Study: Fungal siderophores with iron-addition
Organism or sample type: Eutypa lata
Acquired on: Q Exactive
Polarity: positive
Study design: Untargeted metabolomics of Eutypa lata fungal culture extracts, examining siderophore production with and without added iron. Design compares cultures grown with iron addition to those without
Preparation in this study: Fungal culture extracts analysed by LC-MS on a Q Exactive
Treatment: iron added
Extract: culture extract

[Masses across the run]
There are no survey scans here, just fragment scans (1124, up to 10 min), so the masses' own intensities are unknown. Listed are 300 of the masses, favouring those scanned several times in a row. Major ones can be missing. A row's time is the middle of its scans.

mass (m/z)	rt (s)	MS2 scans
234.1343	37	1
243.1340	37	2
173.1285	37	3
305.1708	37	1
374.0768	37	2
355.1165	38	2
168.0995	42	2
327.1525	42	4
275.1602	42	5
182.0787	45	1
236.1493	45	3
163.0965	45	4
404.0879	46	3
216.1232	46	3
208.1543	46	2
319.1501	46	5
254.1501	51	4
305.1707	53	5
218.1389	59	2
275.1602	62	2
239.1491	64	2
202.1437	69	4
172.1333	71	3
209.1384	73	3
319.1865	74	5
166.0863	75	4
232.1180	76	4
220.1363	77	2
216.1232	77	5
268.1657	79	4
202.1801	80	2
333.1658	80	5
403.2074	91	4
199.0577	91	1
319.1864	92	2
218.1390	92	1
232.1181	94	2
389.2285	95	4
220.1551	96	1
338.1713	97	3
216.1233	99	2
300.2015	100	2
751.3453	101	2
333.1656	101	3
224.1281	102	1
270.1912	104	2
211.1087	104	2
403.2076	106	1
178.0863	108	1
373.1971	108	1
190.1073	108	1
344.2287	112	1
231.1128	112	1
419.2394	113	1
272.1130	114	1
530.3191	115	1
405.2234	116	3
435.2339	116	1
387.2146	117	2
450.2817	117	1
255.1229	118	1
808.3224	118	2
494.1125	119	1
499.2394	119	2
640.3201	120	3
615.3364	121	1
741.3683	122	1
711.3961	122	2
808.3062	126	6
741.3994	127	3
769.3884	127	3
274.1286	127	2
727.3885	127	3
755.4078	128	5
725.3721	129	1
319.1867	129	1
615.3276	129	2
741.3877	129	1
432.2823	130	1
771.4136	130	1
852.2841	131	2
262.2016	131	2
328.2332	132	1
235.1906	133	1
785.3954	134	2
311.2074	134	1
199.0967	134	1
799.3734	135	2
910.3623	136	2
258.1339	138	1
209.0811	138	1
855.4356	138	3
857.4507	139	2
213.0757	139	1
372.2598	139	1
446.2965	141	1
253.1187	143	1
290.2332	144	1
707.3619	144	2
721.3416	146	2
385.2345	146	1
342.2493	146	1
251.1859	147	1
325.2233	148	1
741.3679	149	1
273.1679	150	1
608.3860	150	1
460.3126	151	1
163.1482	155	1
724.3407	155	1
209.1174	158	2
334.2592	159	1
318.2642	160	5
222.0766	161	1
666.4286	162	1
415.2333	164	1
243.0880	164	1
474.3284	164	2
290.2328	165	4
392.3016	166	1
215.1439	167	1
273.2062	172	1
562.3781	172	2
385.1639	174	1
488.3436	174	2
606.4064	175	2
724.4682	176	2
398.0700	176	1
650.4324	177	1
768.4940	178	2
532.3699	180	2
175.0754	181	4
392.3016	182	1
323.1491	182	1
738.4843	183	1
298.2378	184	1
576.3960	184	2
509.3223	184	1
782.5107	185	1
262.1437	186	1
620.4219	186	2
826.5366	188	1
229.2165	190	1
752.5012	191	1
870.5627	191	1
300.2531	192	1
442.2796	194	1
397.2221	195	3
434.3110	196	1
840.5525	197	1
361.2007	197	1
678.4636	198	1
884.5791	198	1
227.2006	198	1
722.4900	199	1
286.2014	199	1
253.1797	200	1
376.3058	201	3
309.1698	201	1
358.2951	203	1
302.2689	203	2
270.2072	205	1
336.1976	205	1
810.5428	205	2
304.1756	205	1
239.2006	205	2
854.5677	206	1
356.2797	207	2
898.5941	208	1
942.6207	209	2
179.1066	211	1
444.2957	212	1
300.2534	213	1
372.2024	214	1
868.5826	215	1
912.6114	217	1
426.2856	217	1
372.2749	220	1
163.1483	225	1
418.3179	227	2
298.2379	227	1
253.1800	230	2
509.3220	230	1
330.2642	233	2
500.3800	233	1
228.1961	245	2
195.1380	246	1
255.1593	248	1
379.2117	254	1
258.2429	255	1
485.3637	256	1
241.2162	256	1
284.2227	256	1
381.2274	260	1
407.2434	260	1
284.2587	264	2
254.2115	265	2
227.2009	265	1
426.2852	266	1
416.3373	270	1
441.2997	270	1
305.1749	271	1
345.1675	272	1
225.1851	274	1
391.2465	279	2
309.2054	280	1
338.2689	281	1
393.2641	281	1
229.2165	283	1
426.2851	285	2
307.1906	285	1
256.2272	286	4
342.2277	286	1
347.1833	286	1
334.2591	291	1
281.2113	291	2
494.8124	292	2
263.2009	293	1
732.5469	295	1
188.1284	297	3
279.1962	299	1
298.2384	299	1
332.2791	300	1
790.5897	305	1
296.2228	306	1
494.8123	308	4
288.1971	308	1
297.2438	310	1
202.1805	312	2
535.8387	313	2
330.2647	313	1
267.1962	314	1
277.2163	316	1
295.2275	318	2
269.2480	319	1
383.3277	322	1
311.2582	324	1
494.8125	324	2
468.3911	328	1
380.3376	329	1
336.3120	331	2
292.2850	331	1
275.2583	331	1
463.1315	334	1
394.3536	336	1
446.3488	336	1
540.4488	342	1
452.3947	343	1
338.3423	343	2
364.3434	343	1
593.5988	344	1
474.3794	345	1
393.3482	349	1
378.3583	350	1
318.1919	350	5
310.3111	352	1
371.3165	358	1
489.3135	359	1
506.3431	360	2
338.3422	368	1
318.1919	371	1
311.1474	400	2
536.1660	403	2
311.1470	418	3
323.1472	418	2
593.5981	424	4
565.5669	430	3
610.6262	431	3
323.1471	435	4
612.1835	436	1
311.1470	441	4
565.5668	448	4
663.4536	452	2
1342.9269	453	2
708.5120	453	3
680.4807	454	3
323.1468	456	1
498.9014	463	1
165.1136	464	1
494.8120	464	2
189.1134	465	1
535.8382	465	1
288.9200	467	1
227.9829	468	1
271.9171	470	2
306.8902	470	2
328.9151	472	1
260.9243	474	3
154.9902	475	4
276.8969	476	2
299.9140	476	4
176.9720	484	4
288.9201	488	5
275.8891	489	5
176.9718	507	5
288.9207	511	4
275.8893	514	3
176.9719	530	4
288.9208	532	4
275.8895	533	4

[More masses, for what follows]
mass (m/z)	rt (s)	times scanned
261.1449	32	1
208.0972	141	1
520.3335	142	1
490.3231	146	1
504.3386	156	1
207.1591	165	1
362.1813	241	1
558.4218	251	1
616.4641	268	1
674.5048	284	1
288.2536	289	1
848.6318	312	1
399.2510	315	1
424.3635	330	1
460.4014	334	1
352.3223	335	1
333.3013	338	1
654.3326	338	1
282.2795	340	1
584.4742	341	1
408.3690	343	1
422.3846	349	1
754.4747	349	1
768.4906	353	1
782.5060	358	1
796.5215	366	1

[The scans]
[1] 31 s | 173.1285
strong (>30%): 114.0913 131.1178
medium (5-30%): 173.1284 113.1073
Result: [M+H]+ of C8H16N2O2, probably N-(4-acetamidobutyl)acetamide, CC(=O)NCCCCNC(C)=O. Likely class: Carboxylic acids and derivatives.
Annotated peaks: 173.1284 C8H17N2O2+ precursor; 131.1178 C6H15N2O+ (C2H2O lost); 114.0913 C6H12NO+ (C2H5NO lost); 113.1073 C6H13N2+ (C2H4O2 lost)
Chance of each structure for C8H16N2O2 [M+H]+: N-(4-acetamidobutyl)acetamide, CC(=O)NCCCCNC(C)=O, p=0.77; something else, p=0.23

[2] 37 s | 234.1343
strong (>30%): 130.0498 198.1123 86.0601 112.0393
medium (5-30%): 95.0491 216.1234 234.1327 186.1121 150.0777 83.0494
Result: [M+H]+ of C10H19NO5, probably Hopantenic acid, CC(C)(CO)C(O)C(=O)NCCCC(=O)O. Likely class: Fatty Acyls.
Annotated peaks: 234.1327 C10H20NO5+ precursor; 216.1234 C10H18NO4+ (H2O lost); 198.1123 C10H16NO3+ (2 H2O lost); 186.1121 C9H16NO3+ (CH4O2 lost); 130.0498 C5H8NO3+ (C5H12O2 lost); 112.0393 C5H6NO2+; 95.0491 C6H7O+; 86.0601 C4H8NO+ (C6H12O4 lost); 83.0494 C5H7O+ (C5H13NO4 lost)
Chance of each structure for C10H19NO5 [M+H]+: Hopantenic acid, CC(C)(CO)C(O)C(=O)NCCCC(=O)O, p=0.76; something else, p=0.24

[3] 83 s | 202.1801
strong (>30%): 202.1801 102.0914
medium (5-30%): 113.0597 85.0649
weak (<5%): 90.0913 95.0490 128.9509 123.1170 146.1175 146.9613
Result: Tentative: 4-Hydroxy-1-(2-hydroxyethyl)-2,2,6,6-tetramethylpiperidine (C11H23NO2, [M+H]+), CC1(C)CC(O)CC(C)(C)N1CCO, or a close isomer.
Annotated peaks: 202.1801 C11H24NO2+ precursor; 146.1175 C7H16NO2+ (C4H8 lost); 123.1170 C9H15+; 102.0914 C5H12NO+ (C6H12O lost); 85.0649 C5H9O+ (C6H15NO lost)

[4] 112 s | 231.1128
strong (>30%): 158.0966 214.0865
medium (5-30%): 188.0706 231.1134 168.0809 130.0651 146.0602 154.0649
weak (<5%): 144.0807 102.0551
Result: C13H14N2O2, seen as [M+H]+. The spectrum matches Tetrahydroharman-3-carboxylic acid, N1C(C(=O)O)Cc2c([nH]c3ccccc23)C1C (MSI level 2). (Harmala alkaloids).
Annotated peaks: 231.1134 C13H15N2O2+ precursor; 214.0865 C13H12NO2+ (NH3 lost); 188.0706 C11H10NO2+ (C2H5N lost); 168.0809 C12H10N+ (CH5NO2 lost); 158.0966 C11H12N+ (C2H3NO2 lost); 154.0649 C11H8N+ (C2H7NO2 lost); 146.0602 C9H8NO+ (C4H7NO lost); 144.0807 C10H10N+ (C3H5NO2 lost); 130.0651 C9H8N+ indolylmethyl (quinolinium); 102.0551 C4H8NO2+ (C9H7N lost)

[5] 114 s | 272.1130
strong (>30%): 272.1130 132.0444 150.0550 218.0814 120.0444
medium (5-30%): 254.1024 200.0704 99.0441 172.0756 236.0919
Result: Tentatively O=C(O)c1ccccc1NCC(O)C(O)C(O)CO (C12H17NO6, [M+H]+). Likely class: Benzene and substituted derivatives.
Annotated peaks: 272.1130 C12H18NO6+ precursor; 254.1024 C12H16NO5+ (H2O lost); 236.0919 C12H14NO4+ (2 H2O lost); 218.0814 C12H12NO3+ (3 H2O lost); 200.0704 C12H10NO2+; 172.0756 C11H10NO+; 150.0550 C8H8NO2+ (C4H10O4 lost); 132.0444 C8H6NO+; 120.0444 C7H6NO+ (C5H12O5 lost); 99.0441 C5H7O2+ (C7H11NO4 lost)
Chance of each structure for C12H17NO6 [M+H]+: O=C(O)c1ccccc1NCC(O)C(O)C(O)CO, p=0.70; something else, p=0.30

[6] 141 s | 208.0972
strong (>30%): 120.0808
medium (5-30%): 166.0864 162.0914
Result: [M+H]+, C11H13NO3, CC(=O)NC(Cc1ccccc1)C(=O)O, N-acetylphenylalanine [level 2]. (Carboxylic acids and derivatives).
Annotated peaks: 166.0864 C9H12NO2+ (C2H2O lost); 162.0914 C10H12NO+ (CH2O2 lost); 120.0808 C8H10N+ phenylalanine immonium

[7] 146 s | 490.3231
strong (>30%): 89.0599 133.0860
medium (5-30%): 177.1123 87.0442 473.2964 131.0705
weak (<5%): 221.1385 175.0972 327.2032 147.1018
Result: [M+NH4]+ of C21H44O11, probably COCCOCCOCCOCCOCCOCCOCCOCCOCCOCCO. Likely class: Organooxygen compounds.
Annotated peaks: 473.2964 C21H45O11+ (NH3 lost); 177.1123 C8H17O4+; 133.0860 C6H13O3+; 131.0705 C6H11O3+; 89.0599 C4H9O2+; 87.0442 C4H7O2+
Chance of each structure for C21H44O11 [M+NH4]+: COCCOCCOCCOCCOCCOCCOCCOCCOCCOCCO, p=0.72; something else, p=0.28

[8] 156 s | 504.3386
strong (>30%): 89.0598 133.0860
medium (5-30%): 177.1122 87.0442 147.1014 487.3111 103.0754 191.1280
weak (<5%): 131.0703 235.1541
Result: Tentatively CCOCCOCCOCCOCCOCCOCCOCCOCCOCCOCCO (C22H46O11, [M+NH4]+). Likely class: Organooxygen compounds.
Annotated peaks: 487.3111 C22H47O11+ (NH3 lost); 191.1280 C9H19O4+; 177.1122 C8H17O4+; 147.1014 C7H15O3+; 133.0860 C6H13O3+; 131.0703 C6H11O3+; 103.0754 C5H11O2+; 89.0598 C4H9O2+; 87.0442 C4H7O2+
Chance of each structure for C22H46O11 [M+NH4]+: CCOCCOCCOCCOCCOCCOCCOCCOCCOCCOCCO, p=0.62; OCCOCCOCCOCCOCCCCOCCOCCOCCOCCOCCO, p=0.03; something else, p=0.35

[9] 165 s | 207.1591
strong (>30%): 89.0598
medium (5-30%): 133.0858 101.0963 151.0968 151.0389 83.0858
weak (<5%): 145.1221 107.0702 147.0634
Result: [M+H]+ of C10H22O4: Triethylene glycol monobutyl ether, CCCCOCCOCCOCCO. Likely class: Organooxygen compounds.
Annotated peaks: 151.0968 C6H15O4+ (C4H8 lost); 133.0858 C6H13O3+ (C4H10O lost); 101.0963 C6H13O+ (C4H10O3 lost); 89.0598 C4H9O2+ (C6H14O2 lost); 83.0858 C6H11+
Chance of each structure for C10H22O4 [M+H]+: Triethylene glycol monobutyl ether, CCCCOCCOCCOCCO, p=0.97; something else, p=0.03

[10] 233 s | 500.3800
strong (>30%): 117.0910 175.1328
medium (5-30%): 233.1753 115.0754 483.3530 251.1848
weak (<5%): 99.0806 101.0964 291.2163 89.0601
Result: [M+NH4]+ of C24H50O9, probably PPG (8), CC(O)COC(C)COC(C)COC(C)COC(C)COC(C)COC(C)COC(C)CO. Likely class: Organooxygen compounds.
Annotated peaks: 483.3530 C24H51O9+ (NH3 lost); 251.1848 C12H27O5+; 233.1753 C12H25O4+; 175.1328 C9H19O3+; 117.0910 C6H13O2+; 115.0754 C6H11O2+; 99.0806 C6H11O+
Chance of each structure for C24H50O9 [M+NH4]+: PPG (8), CC(O)COC(C)COC(C)COC(C)COC(C)COC(C)COC(C)COC(C)CO, p=0.77; OCCCOCCCOCCCOCCCOCCCOCCCOCCCOCCCO, p=0.05; CC(O)COC(C)COC(C)COC(C)COCC(C)OCC(C)OCC(C)OCC(C)O, p=0.04; something else, p=0.14

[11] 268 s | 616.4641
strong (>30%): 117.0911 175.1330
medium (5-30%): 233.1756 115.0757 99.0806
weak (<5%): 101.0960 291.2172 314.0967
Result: [M+NH4]+ of C30H62O11: PPG (10), CC(O)COC(C)COC(C)COC(C)COC(C)COC(C)COC(C)COC(C)COC(C)COC(C)CO, or an isomer much like it. Likely class: Organooxygen compounds.
Annotated peaks: 291.2172 C15H31O5+; 233.1756 C12H25O4+; 175.1330 C9H19O3+; 117.0911 C6H13O2+; 115.0757 C6H11O2+; 101.0960 C6H13O+; 99.0806 C6H11O+
Chance of each structure for C30H62O11 [M+NH4]+: PPG (10), CC(O)COC(C)COC(C)COC(C)COC(C)COC(C)COC(C)COC(C)COC(C)COC(C)CO, p=0.48; CC(O)COC(C)COC(C)COC(C)COC(C)COCC(C)OCC(C)OCC(C)OCC(C)OCC(C)O, p=0.10; something else, p=0.42

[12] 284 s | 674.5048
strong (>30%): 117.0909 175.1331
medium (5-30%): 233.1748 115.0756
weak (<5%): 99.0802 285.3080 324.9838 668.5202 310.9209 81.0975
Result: Tentatively PPG (11), CC(O)COC(C)COC(C)COC(C)COC(C)COC(C)COC(C)COC(C)COC(C)COC(C)COC(C)CO (C33H68O12, [M+NH4]+). Likely class: Organooxygen compounds.
Annotated peaks: 233.1748 C12H25O4+; 175.1331 C9H19O3+; 117.0909 C6H13O2+; 115.0756 C6H11O2+; 99.0802 C6H11O+
Chance of each structure for C33H68O12 [M+NH4]+: PPG (11), CC(O)COC(C)COC(C)COC(C)COC(C)COC(C)COC(C)COC(C)COC(C)COC(C)COC(C)CO, p=0.70; something else, p=0.30

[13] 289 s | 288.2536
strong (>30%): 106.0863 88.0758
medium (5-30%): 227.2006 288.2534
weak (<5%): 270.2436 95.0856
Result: [M+H]+ of C16H33NO3: Lauryl diethanolamide, CCCCCCCCCCCC(=O)N(CCO)CCO, or an isomer much like it. Likely class: Fatty Acyls.
Annotated peaks: 288.2534 C16H34NO3+ precursor; 270.2436 C16H32NO2+ (H2O lost); 227.2006 C14H27O2+ (C2H7NO lost); 106.0863 C4H12NO2+ (C12H22O lost); 88.0758 C4H10NO+
Chance of each structure for C16H33NO3 [M+H]+: Lauryl diethanolamide, CCCCCCCCCCCC(=O)N(CCO)CCO, p=0.16; something else, p=0.84

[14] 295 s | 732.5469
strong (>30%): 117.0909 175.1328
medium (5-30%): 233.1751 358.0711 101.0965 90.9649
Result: [M+NH4]+ of C36H74O13, probably PPG (12), CC(O)COC(C)COC(C)COC(C)COC(C)COC(C)COC(C)COC(C)COC(C)COC(C)COC(C)COC(C)CO. Likely class: Organooxygen compounds.
Annotated peaks: 233.1751 C12H25O4+; 175.1328 C9H19O3+; 117.0909 C6H13O2+; 101.0965 C6H13O+
Chance of each structure for C36H74O13 [M+NH4]+: PPG (12), CC(O)COC(C)COC(C)COC(C)COC(C)COC(C)COC(C)COC(C)COC(C)COC(C)COC(C)COC(C)CO, p=0.87; something else, p=0.13

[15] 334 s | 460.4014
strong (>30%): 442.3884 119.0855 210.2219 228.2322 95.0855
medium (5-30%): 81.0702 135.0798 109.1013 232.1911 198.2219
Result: Tentatively the lipid Cer 26:0;O4 (C26H53NO5, [M+H]+).
Annotated peaks: 442.3884 C26H52NO4+ (H2O lost); 232.1911 C12H26NO3+; 228.2322 C14H30NO+; 210.2219 C14H28N+; 198.2219 C13H28N+; 135.0798 C9H11O+; 119.0855 C9H11+; 109.1013 C8H13+; 95.0855 C7H11+; 81.0702 C6H9+

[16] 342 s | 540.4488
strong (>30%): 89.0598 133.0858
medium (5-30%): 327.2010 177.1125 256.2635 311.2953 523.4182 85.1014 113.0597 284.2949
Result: [M+NH4]+ of C28H58O8; a weak lead is CCCCCCCCCCCCCCOCCOCCOCCOCCOCCOCCOCCO or something close to it. Likely class: Organooxygen compounds.
Annotated peaks: 327.2010 C14H31O8+; 284.2949 C18H38NO+; 256.2635 C16H34NO+; 113.0597 C6H9O2+; 85.1014 C6H13+

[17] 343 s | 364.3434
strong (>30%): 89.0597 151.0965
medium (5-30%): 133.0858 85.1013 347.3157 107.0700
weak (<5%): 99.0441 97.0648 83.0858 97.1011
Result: [M+NH4]+ of C20H42O4; a weak lead is 2-[2-(2-tetradecoxyethoxy)ethoxy]ethanol, CCCCCCCCCCCCCCOCCOCCOCCO or something close to it. Likely class: Organooxygen compounds.
Annotated peaks: 347.3157 C20H43O4+ (NH3 lost); 151.0965 C6H15O4+; 107.0700 C4H11O3+; 99.0441 C5H7O2+; 97.0648 C6H9O+; 85.1013 C6H13+

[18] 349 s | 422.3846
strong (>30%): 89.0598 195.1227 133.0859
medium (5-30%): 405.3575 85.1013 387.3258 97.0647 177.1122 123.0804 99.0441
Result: [M+NH4]+ of C23H48O5; a weak lead is 2-[2-[2-(2-pentadecoxyethoxy)ethoxy]ethoxy]ethanol, CCCCCCCCCCCCCCCOCCOCCOCCOCCO or something close to it. Likely class: Organooxygen compounds.
Annotated peaks: 405.3575 C23H49O5+ (NH3 lost); 195.1227 C8H19O5+; 123.0804 C8H11O+; 99.0441 C5H7O2+; 97.0647 C6H9O+; 85.1013 C6H13+

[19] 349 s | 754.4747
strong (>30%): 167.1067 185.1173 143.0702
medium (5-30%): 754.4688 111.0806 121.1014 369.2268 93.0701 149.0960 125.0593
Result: [M+NH4]+ of C40H64O12, probably Nonactin, CC1CC2CCC(O2)C(C)C(=O)OC(C)CC2CCC(O2)C(C)C(=O)OC(C)CC2CCC(O2)C(C)C(=O)OC(C)CC2CCC(O2)C(C)C(=O)O1. Likely class: Macrolides and analogues.
Annotated peaks: 754.4688 C40H68NO12+ precursor; 369.2268 C20H33O6+; 185.1173 C10H17O3+; 167.1067 C10H15O2+; 149.0960 C10H13O+; 143.0702 C7H11O3+; 125.0593 C7H9O2+; 121.1014 C9H13+; 111.0806 C7H11O+; 93.0701 C7H9+
Chance of each structure for C40H64O12 [M+NH4]+: Nonactin, CC1CC2CCC(O2)C(C)C(=O)OC(C)CC2CCC(O2)C(C)C(=O)OC(C)CC2CCC(O2)C(C)C(=O)OC(C)CC2CCC(O2)C(C)C(=O)O1, p=0.76; something else, p=0.24

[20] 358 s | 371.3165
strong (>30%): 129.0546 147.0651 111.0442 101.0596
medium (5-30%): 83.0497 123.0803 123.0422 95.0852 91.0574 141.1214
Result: Formula C22H42O4, ion [M+H]+. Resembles Di(2-ethylhexyl) adipate (CCCCC(CC)COC(=O)CCCCC(=O)OCC(CC)CCCC) but not peak for peak; possibly an isomer. Belongs to Lipids and lipid-like molecules / Fatty Acyls.
Annotated peaks: 147.0651 C6H11O4+; 129.0546 C6H9O3+; 111.0442 C6H7O2+; 101.0596 C5H9O2+; 83.0497 C5H7O+

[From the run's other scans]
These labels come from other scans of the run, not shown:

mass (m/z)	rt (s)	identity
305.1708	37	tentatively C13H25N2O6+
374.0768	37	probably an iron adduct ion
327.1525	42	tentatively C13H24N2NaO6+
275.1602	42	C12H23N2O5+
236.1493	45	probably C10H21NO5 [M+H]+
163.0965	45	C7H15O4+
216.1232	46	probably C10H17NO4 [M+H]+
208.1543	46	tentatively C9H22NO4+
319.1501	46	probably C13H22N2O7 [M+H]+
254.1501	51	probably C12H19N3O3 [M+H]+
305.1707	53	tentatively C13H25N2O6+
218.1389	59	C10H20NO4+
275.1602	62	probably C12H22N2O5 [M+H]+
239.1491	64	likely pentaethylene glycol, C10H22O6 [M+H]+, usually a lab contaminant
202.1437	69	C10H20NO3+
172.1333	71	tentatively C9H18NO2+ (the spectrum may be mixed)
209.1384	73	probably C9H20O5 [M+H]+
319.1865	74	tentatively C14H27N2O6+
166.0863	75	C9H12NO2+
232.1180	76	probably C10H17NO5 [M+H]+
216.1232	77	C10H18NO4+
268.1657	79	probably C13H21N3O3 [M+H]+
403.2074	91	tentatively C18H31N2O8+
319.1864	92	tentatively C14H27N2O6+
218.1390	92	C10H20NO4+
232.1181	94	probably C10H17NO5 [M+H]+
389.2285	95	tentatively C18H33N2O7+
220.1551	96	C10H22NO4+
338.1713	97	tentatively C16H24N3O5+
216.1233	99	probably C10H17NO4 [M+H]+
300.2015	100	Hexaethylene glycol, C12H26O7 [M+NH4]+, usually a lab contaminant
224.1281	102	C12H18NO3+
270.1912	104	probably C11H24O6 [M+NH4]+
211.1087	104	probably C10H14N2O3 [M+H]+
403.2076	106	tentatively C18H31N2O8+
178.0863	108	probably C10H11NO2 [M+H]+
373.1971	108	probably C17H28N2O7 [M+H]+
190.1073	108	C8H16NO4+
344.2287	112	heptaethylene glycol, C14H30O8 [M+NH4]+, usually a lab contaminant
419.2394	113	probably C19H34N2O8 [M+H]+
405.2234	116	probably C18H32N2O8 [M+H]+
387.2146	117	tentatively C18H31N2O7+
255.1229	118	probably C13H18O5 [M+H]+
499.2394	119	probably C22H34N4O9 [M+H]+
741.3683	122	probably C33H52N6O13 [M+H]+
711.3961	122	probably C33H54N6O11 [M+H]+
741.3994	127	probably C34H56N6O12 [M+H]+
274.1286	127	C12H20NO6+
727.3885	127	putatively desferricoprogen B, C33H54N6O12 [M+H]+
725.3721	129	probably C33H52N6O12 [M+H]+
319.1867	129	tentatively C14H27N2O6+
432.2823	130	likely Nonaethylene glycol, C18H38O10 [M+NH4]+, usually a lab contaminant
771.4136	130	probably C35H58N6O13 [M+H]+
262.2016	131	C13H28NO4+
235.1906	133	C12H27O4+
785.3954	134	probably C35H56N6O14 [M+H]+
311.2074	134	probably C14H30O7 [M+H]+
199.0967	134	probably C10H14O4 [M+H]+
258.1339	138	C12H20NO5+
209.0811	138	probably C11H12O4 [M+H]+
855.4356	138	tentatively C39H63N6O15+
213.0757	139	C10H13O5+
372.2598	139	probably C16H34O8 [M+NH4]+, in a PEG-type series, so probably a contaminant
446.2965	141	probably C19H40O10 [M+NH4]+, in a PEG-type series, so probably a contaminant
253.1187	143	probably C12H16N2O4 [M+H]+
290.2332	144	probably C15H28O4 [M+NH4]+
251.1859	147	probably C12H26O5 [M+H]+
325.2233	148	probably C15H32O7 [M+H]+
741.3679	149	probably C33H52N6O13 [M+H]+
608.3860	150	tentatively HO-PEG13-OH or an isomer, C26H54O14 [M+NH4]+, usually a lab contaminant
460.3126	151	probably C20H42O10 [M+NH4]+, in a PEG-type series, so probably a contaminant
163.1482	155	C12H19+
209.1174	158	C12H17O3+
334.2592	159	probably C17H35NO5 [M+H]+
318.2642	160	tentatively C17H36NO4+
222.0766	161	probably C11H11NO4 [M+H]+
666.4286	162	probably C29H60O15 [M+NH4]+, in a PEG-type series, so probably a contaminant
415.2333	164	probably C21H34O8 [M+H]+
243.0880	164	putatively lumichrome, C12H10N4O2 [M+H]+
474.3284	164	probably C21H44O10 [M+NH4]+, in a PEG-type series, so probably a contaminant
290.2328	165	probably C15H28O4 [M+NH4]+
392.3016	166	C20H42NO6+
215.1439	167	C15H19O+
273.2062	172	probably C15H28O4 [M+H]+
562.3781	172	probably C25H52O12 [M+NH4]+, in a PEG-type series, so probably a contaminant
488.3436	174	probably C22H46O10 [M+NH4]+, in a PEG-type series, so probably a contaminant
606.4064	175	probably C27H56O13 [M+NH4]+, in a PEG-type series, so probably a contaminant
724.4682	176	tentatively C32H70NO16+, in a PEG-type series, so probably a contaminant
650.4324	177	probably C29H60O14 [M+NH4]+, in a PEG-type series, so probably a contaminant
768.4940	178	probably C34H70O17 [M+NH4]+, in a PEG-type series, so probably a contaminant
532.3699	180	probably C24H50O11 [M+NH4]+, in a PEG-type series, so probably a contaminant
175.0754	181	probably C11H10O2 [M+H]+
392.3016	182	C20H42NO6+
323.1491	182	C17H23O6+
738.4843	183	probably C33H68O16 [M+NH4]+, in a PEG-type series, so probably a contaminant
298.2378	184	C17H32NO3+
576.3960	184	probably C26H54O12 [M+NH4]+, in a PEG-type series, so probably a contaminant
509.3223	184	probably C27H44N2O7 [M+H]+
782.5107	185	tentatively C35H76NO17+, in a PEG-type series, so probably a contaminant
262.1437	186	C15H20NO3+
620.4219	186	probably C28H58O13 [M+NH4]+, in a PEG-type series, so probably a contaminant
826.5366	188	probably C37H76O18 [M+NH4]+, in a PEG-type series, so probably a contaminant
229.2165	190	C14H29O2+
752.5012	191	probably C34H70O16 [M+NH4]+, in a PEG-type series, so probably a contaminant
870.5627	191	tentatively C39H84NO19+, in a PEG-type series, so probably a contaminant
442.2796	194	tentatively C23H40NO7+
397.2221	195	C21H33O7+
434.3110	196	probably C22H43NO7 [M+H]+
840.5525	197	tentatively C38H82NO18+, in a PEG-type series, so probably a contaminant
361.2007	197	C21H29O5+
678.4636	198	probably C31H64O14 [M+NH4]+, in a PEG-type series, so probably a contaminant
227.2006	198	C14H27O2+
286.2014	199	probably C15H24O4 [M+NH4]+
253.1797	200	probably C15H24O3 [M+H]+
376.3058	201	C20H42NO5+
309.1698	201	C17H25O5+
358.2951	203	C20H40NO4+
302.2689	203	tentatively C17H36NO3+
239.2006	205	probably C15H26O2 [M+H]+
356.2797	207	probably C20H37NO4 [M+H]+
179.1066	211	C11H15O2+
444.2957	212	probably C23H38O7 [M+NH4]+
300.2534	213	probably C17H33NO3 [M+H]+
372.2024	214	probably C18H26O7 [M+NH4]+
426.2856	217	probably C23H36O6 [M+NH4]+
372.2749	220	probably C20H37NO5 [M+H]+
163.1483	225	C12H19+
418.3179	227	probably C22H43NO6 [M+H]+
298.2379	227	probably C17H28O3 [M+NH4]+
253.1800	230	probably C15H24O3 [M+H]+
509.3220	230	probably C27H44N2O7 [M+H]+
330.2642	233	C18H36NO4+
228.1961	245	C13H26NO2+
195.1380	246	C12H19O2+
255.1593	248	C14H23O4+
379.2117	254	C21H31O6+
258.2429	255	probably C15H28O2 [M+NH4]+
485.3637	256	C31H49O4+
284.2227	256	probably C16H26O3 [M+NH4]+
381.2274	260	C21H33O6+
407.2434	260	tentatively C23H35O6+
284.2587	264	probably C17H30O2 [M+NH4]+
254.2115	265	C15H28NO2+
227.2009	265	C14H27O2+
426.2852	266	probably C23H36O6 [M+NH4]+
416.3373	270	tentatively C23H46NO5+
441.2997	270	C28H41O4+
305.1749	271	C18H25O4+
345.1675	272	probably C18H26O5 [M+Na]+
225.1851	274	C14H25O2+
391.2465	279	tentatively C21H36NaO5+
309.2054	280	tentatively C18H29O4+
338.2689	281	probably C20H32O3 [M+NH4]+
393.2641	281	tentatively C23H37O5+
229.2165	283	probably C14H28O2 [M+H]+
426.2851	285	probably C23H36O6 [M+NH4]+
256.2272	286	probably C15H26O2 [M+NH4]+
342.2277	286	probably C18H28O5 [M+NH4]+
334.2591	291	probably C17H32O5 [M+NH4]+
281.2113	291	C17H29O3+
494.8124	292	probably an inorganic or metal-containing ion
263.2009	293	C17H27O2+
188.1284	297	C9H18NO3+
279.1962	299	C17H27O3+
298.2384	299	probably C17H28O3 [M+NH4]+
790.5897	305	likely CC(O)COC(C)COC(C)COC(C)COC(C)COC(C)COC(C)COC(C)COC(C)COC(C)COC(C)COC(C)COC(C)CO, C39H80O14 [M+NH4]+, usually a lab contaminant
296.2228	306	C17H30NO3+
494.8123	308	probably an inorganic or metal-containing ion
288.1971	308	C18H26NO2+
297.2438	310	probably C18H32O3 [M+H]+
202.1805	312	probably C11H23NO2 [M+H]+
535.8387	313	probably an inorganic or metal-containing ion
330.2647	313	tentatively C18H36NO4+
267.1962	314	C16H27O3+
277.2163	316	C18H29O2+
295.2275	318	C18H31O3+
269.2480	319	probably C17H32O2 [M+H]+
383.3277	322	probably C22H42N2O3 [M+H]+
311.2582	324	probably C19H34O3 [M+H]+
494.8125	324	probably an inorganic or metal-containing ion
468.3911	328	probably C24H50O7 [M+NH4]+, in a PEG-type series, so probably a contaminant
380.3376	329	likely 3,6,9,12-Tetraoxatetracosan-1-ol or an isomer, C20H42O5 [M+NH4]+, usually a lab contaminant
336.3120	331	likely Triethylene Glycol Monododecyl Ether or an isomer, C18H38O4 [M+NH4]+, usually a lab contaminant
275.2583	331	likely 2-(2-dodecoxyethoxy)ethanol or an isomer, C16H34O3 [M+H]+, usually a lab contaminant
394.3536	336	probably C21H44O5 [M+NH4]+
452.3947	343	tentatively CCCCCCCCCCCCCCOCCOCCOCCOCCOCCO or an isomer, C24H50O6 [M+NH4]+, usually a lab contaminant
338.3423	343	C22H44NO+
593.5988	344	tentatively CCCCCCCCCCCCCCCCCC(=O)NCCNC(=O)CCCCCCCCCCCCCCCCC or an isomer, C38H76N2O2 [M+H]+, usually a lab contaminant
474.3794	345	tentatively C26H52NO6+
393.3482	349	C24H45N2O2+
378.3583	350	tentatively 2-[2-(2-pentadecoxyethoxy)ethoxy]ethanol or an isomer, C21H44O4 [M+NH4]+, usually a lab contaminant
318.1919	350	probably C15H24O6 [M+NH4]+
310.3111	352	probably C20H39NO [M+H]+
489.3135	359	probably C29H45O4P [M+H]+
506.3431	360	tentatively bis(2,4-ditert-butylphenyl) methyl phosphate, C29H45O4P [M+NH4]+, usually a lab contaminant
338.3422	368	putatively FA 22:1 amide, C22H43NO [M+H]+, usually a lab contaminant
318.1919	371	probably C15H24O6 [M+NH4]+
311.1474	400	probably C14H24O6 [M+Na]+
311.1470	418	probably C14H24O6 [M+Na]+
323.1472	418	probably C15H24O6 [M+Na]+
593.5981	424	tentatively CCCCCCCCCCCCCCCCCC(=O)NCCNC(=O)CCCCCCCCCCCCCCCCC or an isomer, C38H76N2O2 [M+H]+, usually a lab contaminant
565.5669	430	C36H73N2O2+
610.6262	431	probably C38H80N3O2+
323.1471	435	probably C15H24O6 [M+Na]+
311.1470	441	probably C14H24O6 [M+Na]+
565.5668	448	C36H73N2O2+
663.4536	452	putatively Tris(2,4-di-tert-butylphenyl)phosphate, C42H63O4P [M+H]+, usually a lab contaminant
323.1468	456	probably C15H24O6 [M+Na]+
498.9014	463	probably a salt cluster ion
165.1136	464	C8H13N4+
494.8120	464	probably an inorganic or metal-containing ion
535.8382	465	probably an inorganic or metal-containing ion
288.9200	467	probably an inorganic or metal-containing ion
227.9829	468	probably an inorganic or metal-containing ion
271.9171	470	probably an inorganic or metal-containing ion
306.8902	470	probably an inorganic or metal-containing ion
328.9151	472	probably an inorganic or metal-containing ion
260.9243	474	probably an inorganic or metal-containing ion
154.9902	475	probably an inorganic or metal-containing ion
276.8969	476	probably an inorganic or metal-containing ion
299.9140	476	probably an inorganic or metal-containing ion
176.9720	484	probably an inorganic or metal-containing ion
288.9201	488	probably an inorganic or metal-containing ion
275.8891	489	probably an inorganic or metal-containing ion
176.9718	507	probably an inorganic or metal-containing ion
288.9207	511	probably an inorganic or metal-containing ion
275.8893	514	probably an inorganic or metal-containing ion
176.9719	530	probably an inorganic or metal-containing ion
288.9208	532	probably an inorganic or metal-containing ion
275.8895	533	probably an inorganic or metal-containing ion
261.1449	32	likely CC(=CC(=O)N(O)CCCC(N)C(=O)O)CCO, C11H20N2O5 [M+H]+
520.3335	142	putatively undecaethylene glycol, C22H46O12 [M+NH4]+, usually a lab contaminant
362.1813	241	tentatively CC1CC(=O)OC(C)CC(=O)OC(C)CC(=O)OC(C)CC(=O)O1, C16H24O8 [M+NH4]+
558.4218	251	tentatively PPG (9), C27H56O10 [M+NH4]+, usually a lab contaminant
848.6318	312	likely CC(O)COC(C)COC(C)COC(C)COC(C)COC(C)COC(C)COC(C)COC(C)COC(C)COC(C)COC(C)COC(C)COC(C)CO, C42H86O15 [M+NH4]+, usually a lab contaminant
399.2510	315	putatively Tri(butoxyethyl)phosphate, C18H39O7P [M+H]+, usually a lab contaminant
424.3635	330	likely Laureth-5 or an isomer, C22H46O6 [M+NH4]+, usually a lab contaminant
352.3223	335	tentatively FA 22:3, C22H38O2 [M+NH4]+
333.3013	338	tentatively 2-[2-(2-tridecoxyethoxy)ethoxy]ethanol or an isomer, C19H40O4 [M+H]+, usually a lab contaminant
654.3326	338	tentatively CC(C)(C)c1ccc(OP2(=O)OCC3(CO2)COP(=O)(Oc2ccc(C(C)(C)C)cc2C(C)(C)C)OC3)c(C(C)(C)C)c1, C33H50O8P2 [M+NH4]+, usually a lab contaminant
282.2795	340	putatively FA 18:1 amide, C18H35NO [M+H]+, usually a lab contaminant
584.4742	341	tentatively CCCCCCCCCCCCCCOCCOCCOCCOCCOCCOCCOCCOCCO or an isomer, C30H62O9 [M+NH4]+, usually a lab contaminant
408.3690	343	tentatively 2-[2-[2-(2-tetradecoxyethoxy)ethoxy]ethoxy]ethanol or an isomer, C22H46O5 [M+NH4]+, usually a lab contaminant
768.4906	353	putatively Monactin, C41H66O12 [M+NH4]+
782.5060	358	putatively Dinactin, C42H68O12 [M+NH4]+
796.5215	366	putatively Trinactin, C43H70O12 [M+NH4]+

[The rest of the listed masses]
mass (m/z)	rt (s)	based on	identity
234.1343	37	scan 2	likely Hopantenic acid, C10H19NO5 [M+H]+
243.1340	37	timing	probably [M+H-H2O]+ of the molecule that gives 261.1449 (likely CC(=CC(=O)N(O)CCCC(N)C(=O)O)CCO)
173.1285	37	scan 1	likely N-(4-acetamidobutyl)acetamide, C8H16N2O2 [M+H]+
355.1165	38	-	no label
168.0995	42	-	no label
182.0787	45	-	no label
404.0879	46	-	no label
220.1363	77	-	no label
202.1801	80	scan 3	tentatively 4-Hydroxy-1-(2-hydroxyethyl)-2,2,6,6-tetramethylpiperidine or an isomer, C11H23NO2 [M+H]+, usually a lab contaminant
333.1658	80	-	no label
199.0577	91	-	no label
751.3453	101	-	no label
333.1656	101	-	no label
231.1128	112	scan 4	putatively Tetrahydroharman-3-carboxylic acid, C13H14N2O2 [M+H]+
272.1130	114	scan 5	tentatively O=C(O)c1ccccc1NCC(O)C(O)C(O)CO, C12H17NO6 [M+H]+
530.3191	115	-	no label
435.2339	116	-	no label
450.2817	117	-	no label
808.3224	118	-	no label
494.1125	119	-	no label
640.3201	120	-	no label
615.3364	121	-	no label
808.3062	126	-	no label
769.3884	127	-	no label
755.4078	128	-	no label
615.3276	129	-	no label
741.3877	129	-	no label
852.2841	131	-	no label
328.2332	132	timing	probably [M+NH4]+ of the molecule that gives 311.2074 (C14H30O7)
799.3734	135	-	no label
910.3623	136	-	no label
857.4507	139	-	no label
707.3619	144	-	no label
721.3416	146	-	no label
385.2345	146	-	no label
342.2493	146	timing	probably [M+NH4]+ of the molecule that gives 325.2233 (C15H32O7)
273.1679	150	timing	probably [M+Na]+ of the molecule that gives 251.1859 (C12H26O5)
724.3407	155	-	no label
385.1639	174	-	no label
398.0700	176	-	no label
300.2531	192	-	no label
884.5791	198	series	probably a PEG-type polymer or detergent, one of a series with steps of C2H4O
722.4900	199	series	probably a PEG-type polymer or detergent, one of a series with steps of C2H4O
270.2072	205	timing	probably [M+NH4]+ of the molecule that gives 253.1797 (C15H24O3)
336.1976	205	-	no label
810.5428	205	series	probably a PEG-type polymer or detergent, one of a series with steps of C2H4O
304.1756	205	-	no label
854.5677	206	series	probably a PEG-type polymer or detergent, one of a series with steps of C2H4O
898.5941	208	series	probably a PEG-type polymer or detergent, one of a series with steps of C2H4O
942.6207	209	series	probably a PEG-type polymer or detergent, one of a series with steps of C2H4O
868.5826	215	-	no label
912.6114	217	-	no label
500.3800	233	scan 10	likely PPG (8), C24H50O9 [M+NH4]+, usually a lab contaminant
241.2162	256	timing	probably [M+H]+ of the molecule that gives 258.2429 (C15H28O2)
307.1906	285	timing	probably [M+H-H2O]+ of the molecule that gives 342.2277 (C18H28O5)
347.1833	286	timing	probably [M+Na]+ of the molecule that gives 342.2277 (C18H28O5)
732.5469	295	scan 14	likely PPG (12), C36H74O13 [M+NH4]+, usually a lab contaminant
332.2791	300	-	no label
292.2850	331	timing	probably [M+NH4]+ of the molecule that gives 275.2583 (likely 2-(2-dodecoxyethoxy)ethanol or an isomer), usually a lab contaminant
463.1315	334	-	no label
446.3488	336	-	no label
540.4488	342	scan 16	tentatively CCCCCCCCCCCCCCOCCOCCOCCOCCOCCOCCOCCO or an isomer, C28H58O8 [M+NH4]+, usually a lab contaminant
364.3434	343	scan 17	tentatively 2-[2-(2-tetradecoxyethoxy)ethoxy]ethanol or an isomer, C20H42O4 [M+NH4]+, usually a lab contaminant
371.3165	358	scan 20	tentatively Di(2-ethylhexyl) adipate or an isomer, C22H42O4 [M+H]+, usually a lab contaminant
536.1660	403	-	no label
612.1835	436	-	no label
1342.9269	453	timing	probably [2M+NH4]+ of the molecule that gives 663.4536 (putatively Tris(2,4-di-tert-butylphenyl)phosphate), usually a lab contaminant
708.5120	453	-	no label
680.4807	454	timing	probably [M+NH4]+ of the molecule that gives 663.4536 (putatively Tris(2,4-di-tert-butylphenyl)phosphate), usually a lab contaminant
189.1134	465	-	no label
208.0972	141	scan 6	putatively N-acetylphenylalanine, C11H13NO3 [M+H]+
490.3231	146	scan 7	likely COCCOCCOCCOCCOCCOCCOCCOCCOCCOCCO, C21H44O11 [M+NH4]+, usually a lab contaminant
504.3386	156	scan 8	tentatively CCOCCOCCOCCOCCOCCOCCOCCOCCOCCOCCO, C22H46O11 [M+NH4]+, usually a lab contaminant
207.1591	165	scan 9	Triethylene glycol monobutyl ether, C10H22O4 [M+H]+, usually a lab contaminant
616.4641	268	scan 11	PPG (10) or an isomer, C30H62O11 [M+NH4]+, usually a lab contaminant
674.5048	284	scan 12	tentatively PPG (11), C33H68O12 [M+NH4]+, usually a lab contaminant
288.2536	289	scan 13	Lauryl diethanolamide or an isomer, C16H33NO3 [M+H]+, usually a lab contaminant
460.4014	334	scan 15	tentatively Cer 26:0;O4, C26H53NO5 [M+H]+
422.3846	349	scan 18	tentatively 2-[2-[2-(2-pentadecoxyethoxy)ethoxy]ethoxy]ethanol or an isomer, C23H48O5 [M+NH4]+, usually a lab contaminant
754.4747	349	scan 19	likely Nonactin, C40H64O12 [M+NH4]+

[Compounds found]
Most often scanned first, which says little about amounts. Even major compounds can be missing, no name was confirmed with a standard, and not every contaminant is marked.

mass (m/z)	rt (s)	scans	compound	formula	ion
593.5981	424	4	tentatively CCCCCCCCCCCCCCCCCC(=O)NCCNC(=O)CCCCCCCCCCCCCCCCC or an isomer, usually a lab contaminant	C38H76N2O2	[M+H]+
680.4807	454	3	putatively Tris(2,4-di-tert-butylphenyl)phosphate, usually a lab contaminant	C42H63O4P	probably [M+NH4]+
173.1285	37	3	likely N-(4-acetamidobutyl)acetamide	C8H16N2O2	[M+H]+
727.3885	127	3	putatively desferricoprogen B	C33H54N6O12	[M+H]+
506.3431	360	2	tentatively bis(2,4-ditert-butylphenyl) methyl phosphate, usually a lab contaminant	C29H45O4P	[M+NH4]+
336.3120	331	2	likely Triethylene Glycol Monododecyl Ether or an isomer, usually a lab contaminant	C18H38O4	[M+NH4]+
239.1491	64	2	likely pentaethylene glycol, usually a lab contaminant	C10H22O6	[M+H]+
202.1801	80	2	tentatively 4-Hydroxy-1-(2-hydroxyethyl)-2,2,6,6-tetramethylpiperidine or an isomer, usually a lab contaminant	C11H23NO2	[M+H]+
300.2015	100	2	Hexaethylene glycol, usually a lab contaminant	C12H26O7	[M+NH4]+
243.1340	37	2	likely CC(=CC(=O)N(O)CCCC(N)C(=O)O)CCO	C11H20N2O5	probably [M+H-H2O]+
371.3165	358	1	tentatively Di(2-ethylhexyl) adipate or an isomer, usually a lab contaminant	C22H42O4	[M+H]+
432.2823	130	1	likely Nonaethylene glycol, usually a lab contaminant	C18H38O10	[M+NH4]+
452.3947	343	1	tentatively CCCCCCCCCCCCCCOCCOCCOCCOCCOCCO or an isomer, usually a lab contaminant	C24H50O6	[M+NH4]+
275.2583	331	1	likely 2-(2-dodecoxyethoxy)ethanol or an isomer, usually a lab contaminant	C16H34O3	[M+H]+
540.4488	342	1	tentatively CCCCCCCCCCCCCCOCCOCCOCCOCCOCCOCCOCCO or an isomer, usually a lab contaminant	C28H58O8	[M+NH4]+
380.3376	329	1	likely 3,6,9,12-Tetraoxatetracosan-1-ol or an isomer, usually a lab contaminant	C20H42O5	[M+NH4]+
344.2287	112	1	heptaethylene glycol, usually a lab contaminant	C14H30O8	[M+NH4]+
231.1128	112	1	putatively Tetrahydroharman-3-carboxylic acid	C13H14N2O2	[M+H]+
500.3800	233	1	likely PPG (8), usually a lab contaminant	C24H50O9	[M+NH4]+
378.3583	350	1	tentatively 2-[2-(2-pentadecoxyethoxy)ethoxy]ethanol or an isomer, usually a lab contaminant	C21H44O4	[M+NH4]+
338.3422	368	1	putatively FA 22:1 amide, usually a lab contaminant	C22H43NO	[M+H]+
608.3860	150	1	tentatively HO-PEG13-OH or an isomer, usually a lab contaminant	C26H54O14	[M+NH4]+
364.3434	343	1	tentatively 2-[2-(2-tetradecoxyethoxy)ethoxy]ethanol or an isomer, usually a lab contaminant	C20H42O4	[M+NH4]+
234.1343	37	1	likely Hopantenic acid	C10H19NO5	[M+H]+
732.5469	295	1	likely PPG (12), usually a lab contaminant	C36H74O13	[M+NH4]+
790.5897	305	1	likely CC(O)COC(C)COC(C)COC(C)COC(C)COC(C)COC(C)COC(C)COC(C)COC(C)COC(C)COC(C)COC(C)CO, usually a lab contaminant	C39H80O14	[M+NH4]+
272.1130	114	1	tentatively O=C(O)c1ccccc1NCC(O)C(O)C(O)CO	C12H17NO6	[M+H]+
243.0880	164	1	putatively lumichrome	C12H10N4O2	[M+H]+
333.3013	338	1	tentatively 2-[2-(2-tridecoxyethoxy)ethoxy]ethanol or an isomer, usually a lab contaminant	C19H40O4	[M+H]+
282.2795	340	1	putatively FA 18:1 amide, usually a lab contaminant	C18H35NO	[M+H]+
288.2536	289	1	Lauryl diethanolamide or an isomer, usually a lab contaminant	C16H33NO3	[M+H]+
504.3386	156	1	tentatively CCOCCOCCOCCOCCOCCOCCOCCOCCOCCOCCO, usually a lab contaminant	C22H46O11	[M+NH4]+
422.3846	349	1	tentatively 2-[2-[2-(2-pentadecoxyethoxy)ethoxy]ethoxy]ethanol or an isomer, usually a lab contaminant	C23H48O5	[M+NH4]+
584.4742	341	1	tentatively CCCCCCCCCCCCCCOCCOCCOCCOCCOCCOCCOCCOCCO or an isomer, usually a lab contaminant	C30H62O9	[M+NH4]+
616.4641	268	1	PPG (10) or an isomer, usually a lab contaminant	C30H62O11	[M+NH4]+
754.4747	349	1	likely Nonactin	C40H64O12	[M+NH4]+
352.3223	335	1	tentatively FA 22:3	C22H38O2	[M+NH4]+
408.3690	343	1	tentatively 2-[2-[2-(2-tetradecoxyethoxy)ethoxy]ethoxy]ethanol or an isomer, usually a lab contaminant	C22H46O5	[M+NH4]+
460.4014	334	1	tentatively Cer 26:0;O4	C26H53NO5	[M+H]+
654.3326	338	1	tentatively CC(C)(C)c1ccc(OP2(=O)OCC3(CO2)COP(=O)(Oc2ccc(C(C)(C)C)cc2C(C)(C)C)OC3)c(C(C)(C)C)c1, usually a lab contaminant	C33H50O8P2	[M+NH4]+
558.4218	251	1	tentatively PPG (9), usually a lab contaminant	C27H56O10	[M+NH4]+
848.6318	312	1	likely CC(O)COC(C)COC(C)COC(C)COC(C)COC(C)COC(C)COC(C)COC(C)COC(C)COC(C)COC(C)COC(C)COC(C)CO, usually a lab contaminant	C42H86O15	[M+NH4]+
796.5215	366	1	putatively Trinactin	C43H70O12	[M+NH4]+
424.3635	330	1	likely Laureth-5 or an isomer, usually a lab contaminant	C22H46O6	[M+NH4]+
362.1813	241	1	tentatively CC1CC(=O)OC(C)CC(=O)OC(C)CC(=O)OC(C)CC(=O)O1	C16H24O8	[M+NH4]+
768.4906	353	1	putatively Monactin	C41H66O12	[M+NH4]+
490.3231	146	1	likely COCCOCCOCCOCCOCCOCCOCCOCCOCCOCCO, usually a lab contaminant	C21H44O11	[M+NH4]+
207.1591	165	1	Triethylene glycol monobutyl ether, usually a lab contaminant	C10H22O4	[M+H]+
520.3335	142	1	putatively undecaethylene glycol, usually a lab contaminant	C22H46O12	[M+NH4]+
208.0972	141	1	putatively N-acetylphenylalanine	C11H13NO3	[M+H]+
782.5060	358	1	putatively Dinactin	C42H68O12	[M+NH4]+
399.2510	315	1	putatively Tri(butoxyethyl)phosphate, usually a lab contaminant	C18H39O7P	[M+H]+
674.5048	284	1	tentatively PPG (11), usually a lab contaminant	C33H68O12	[M+NH4]+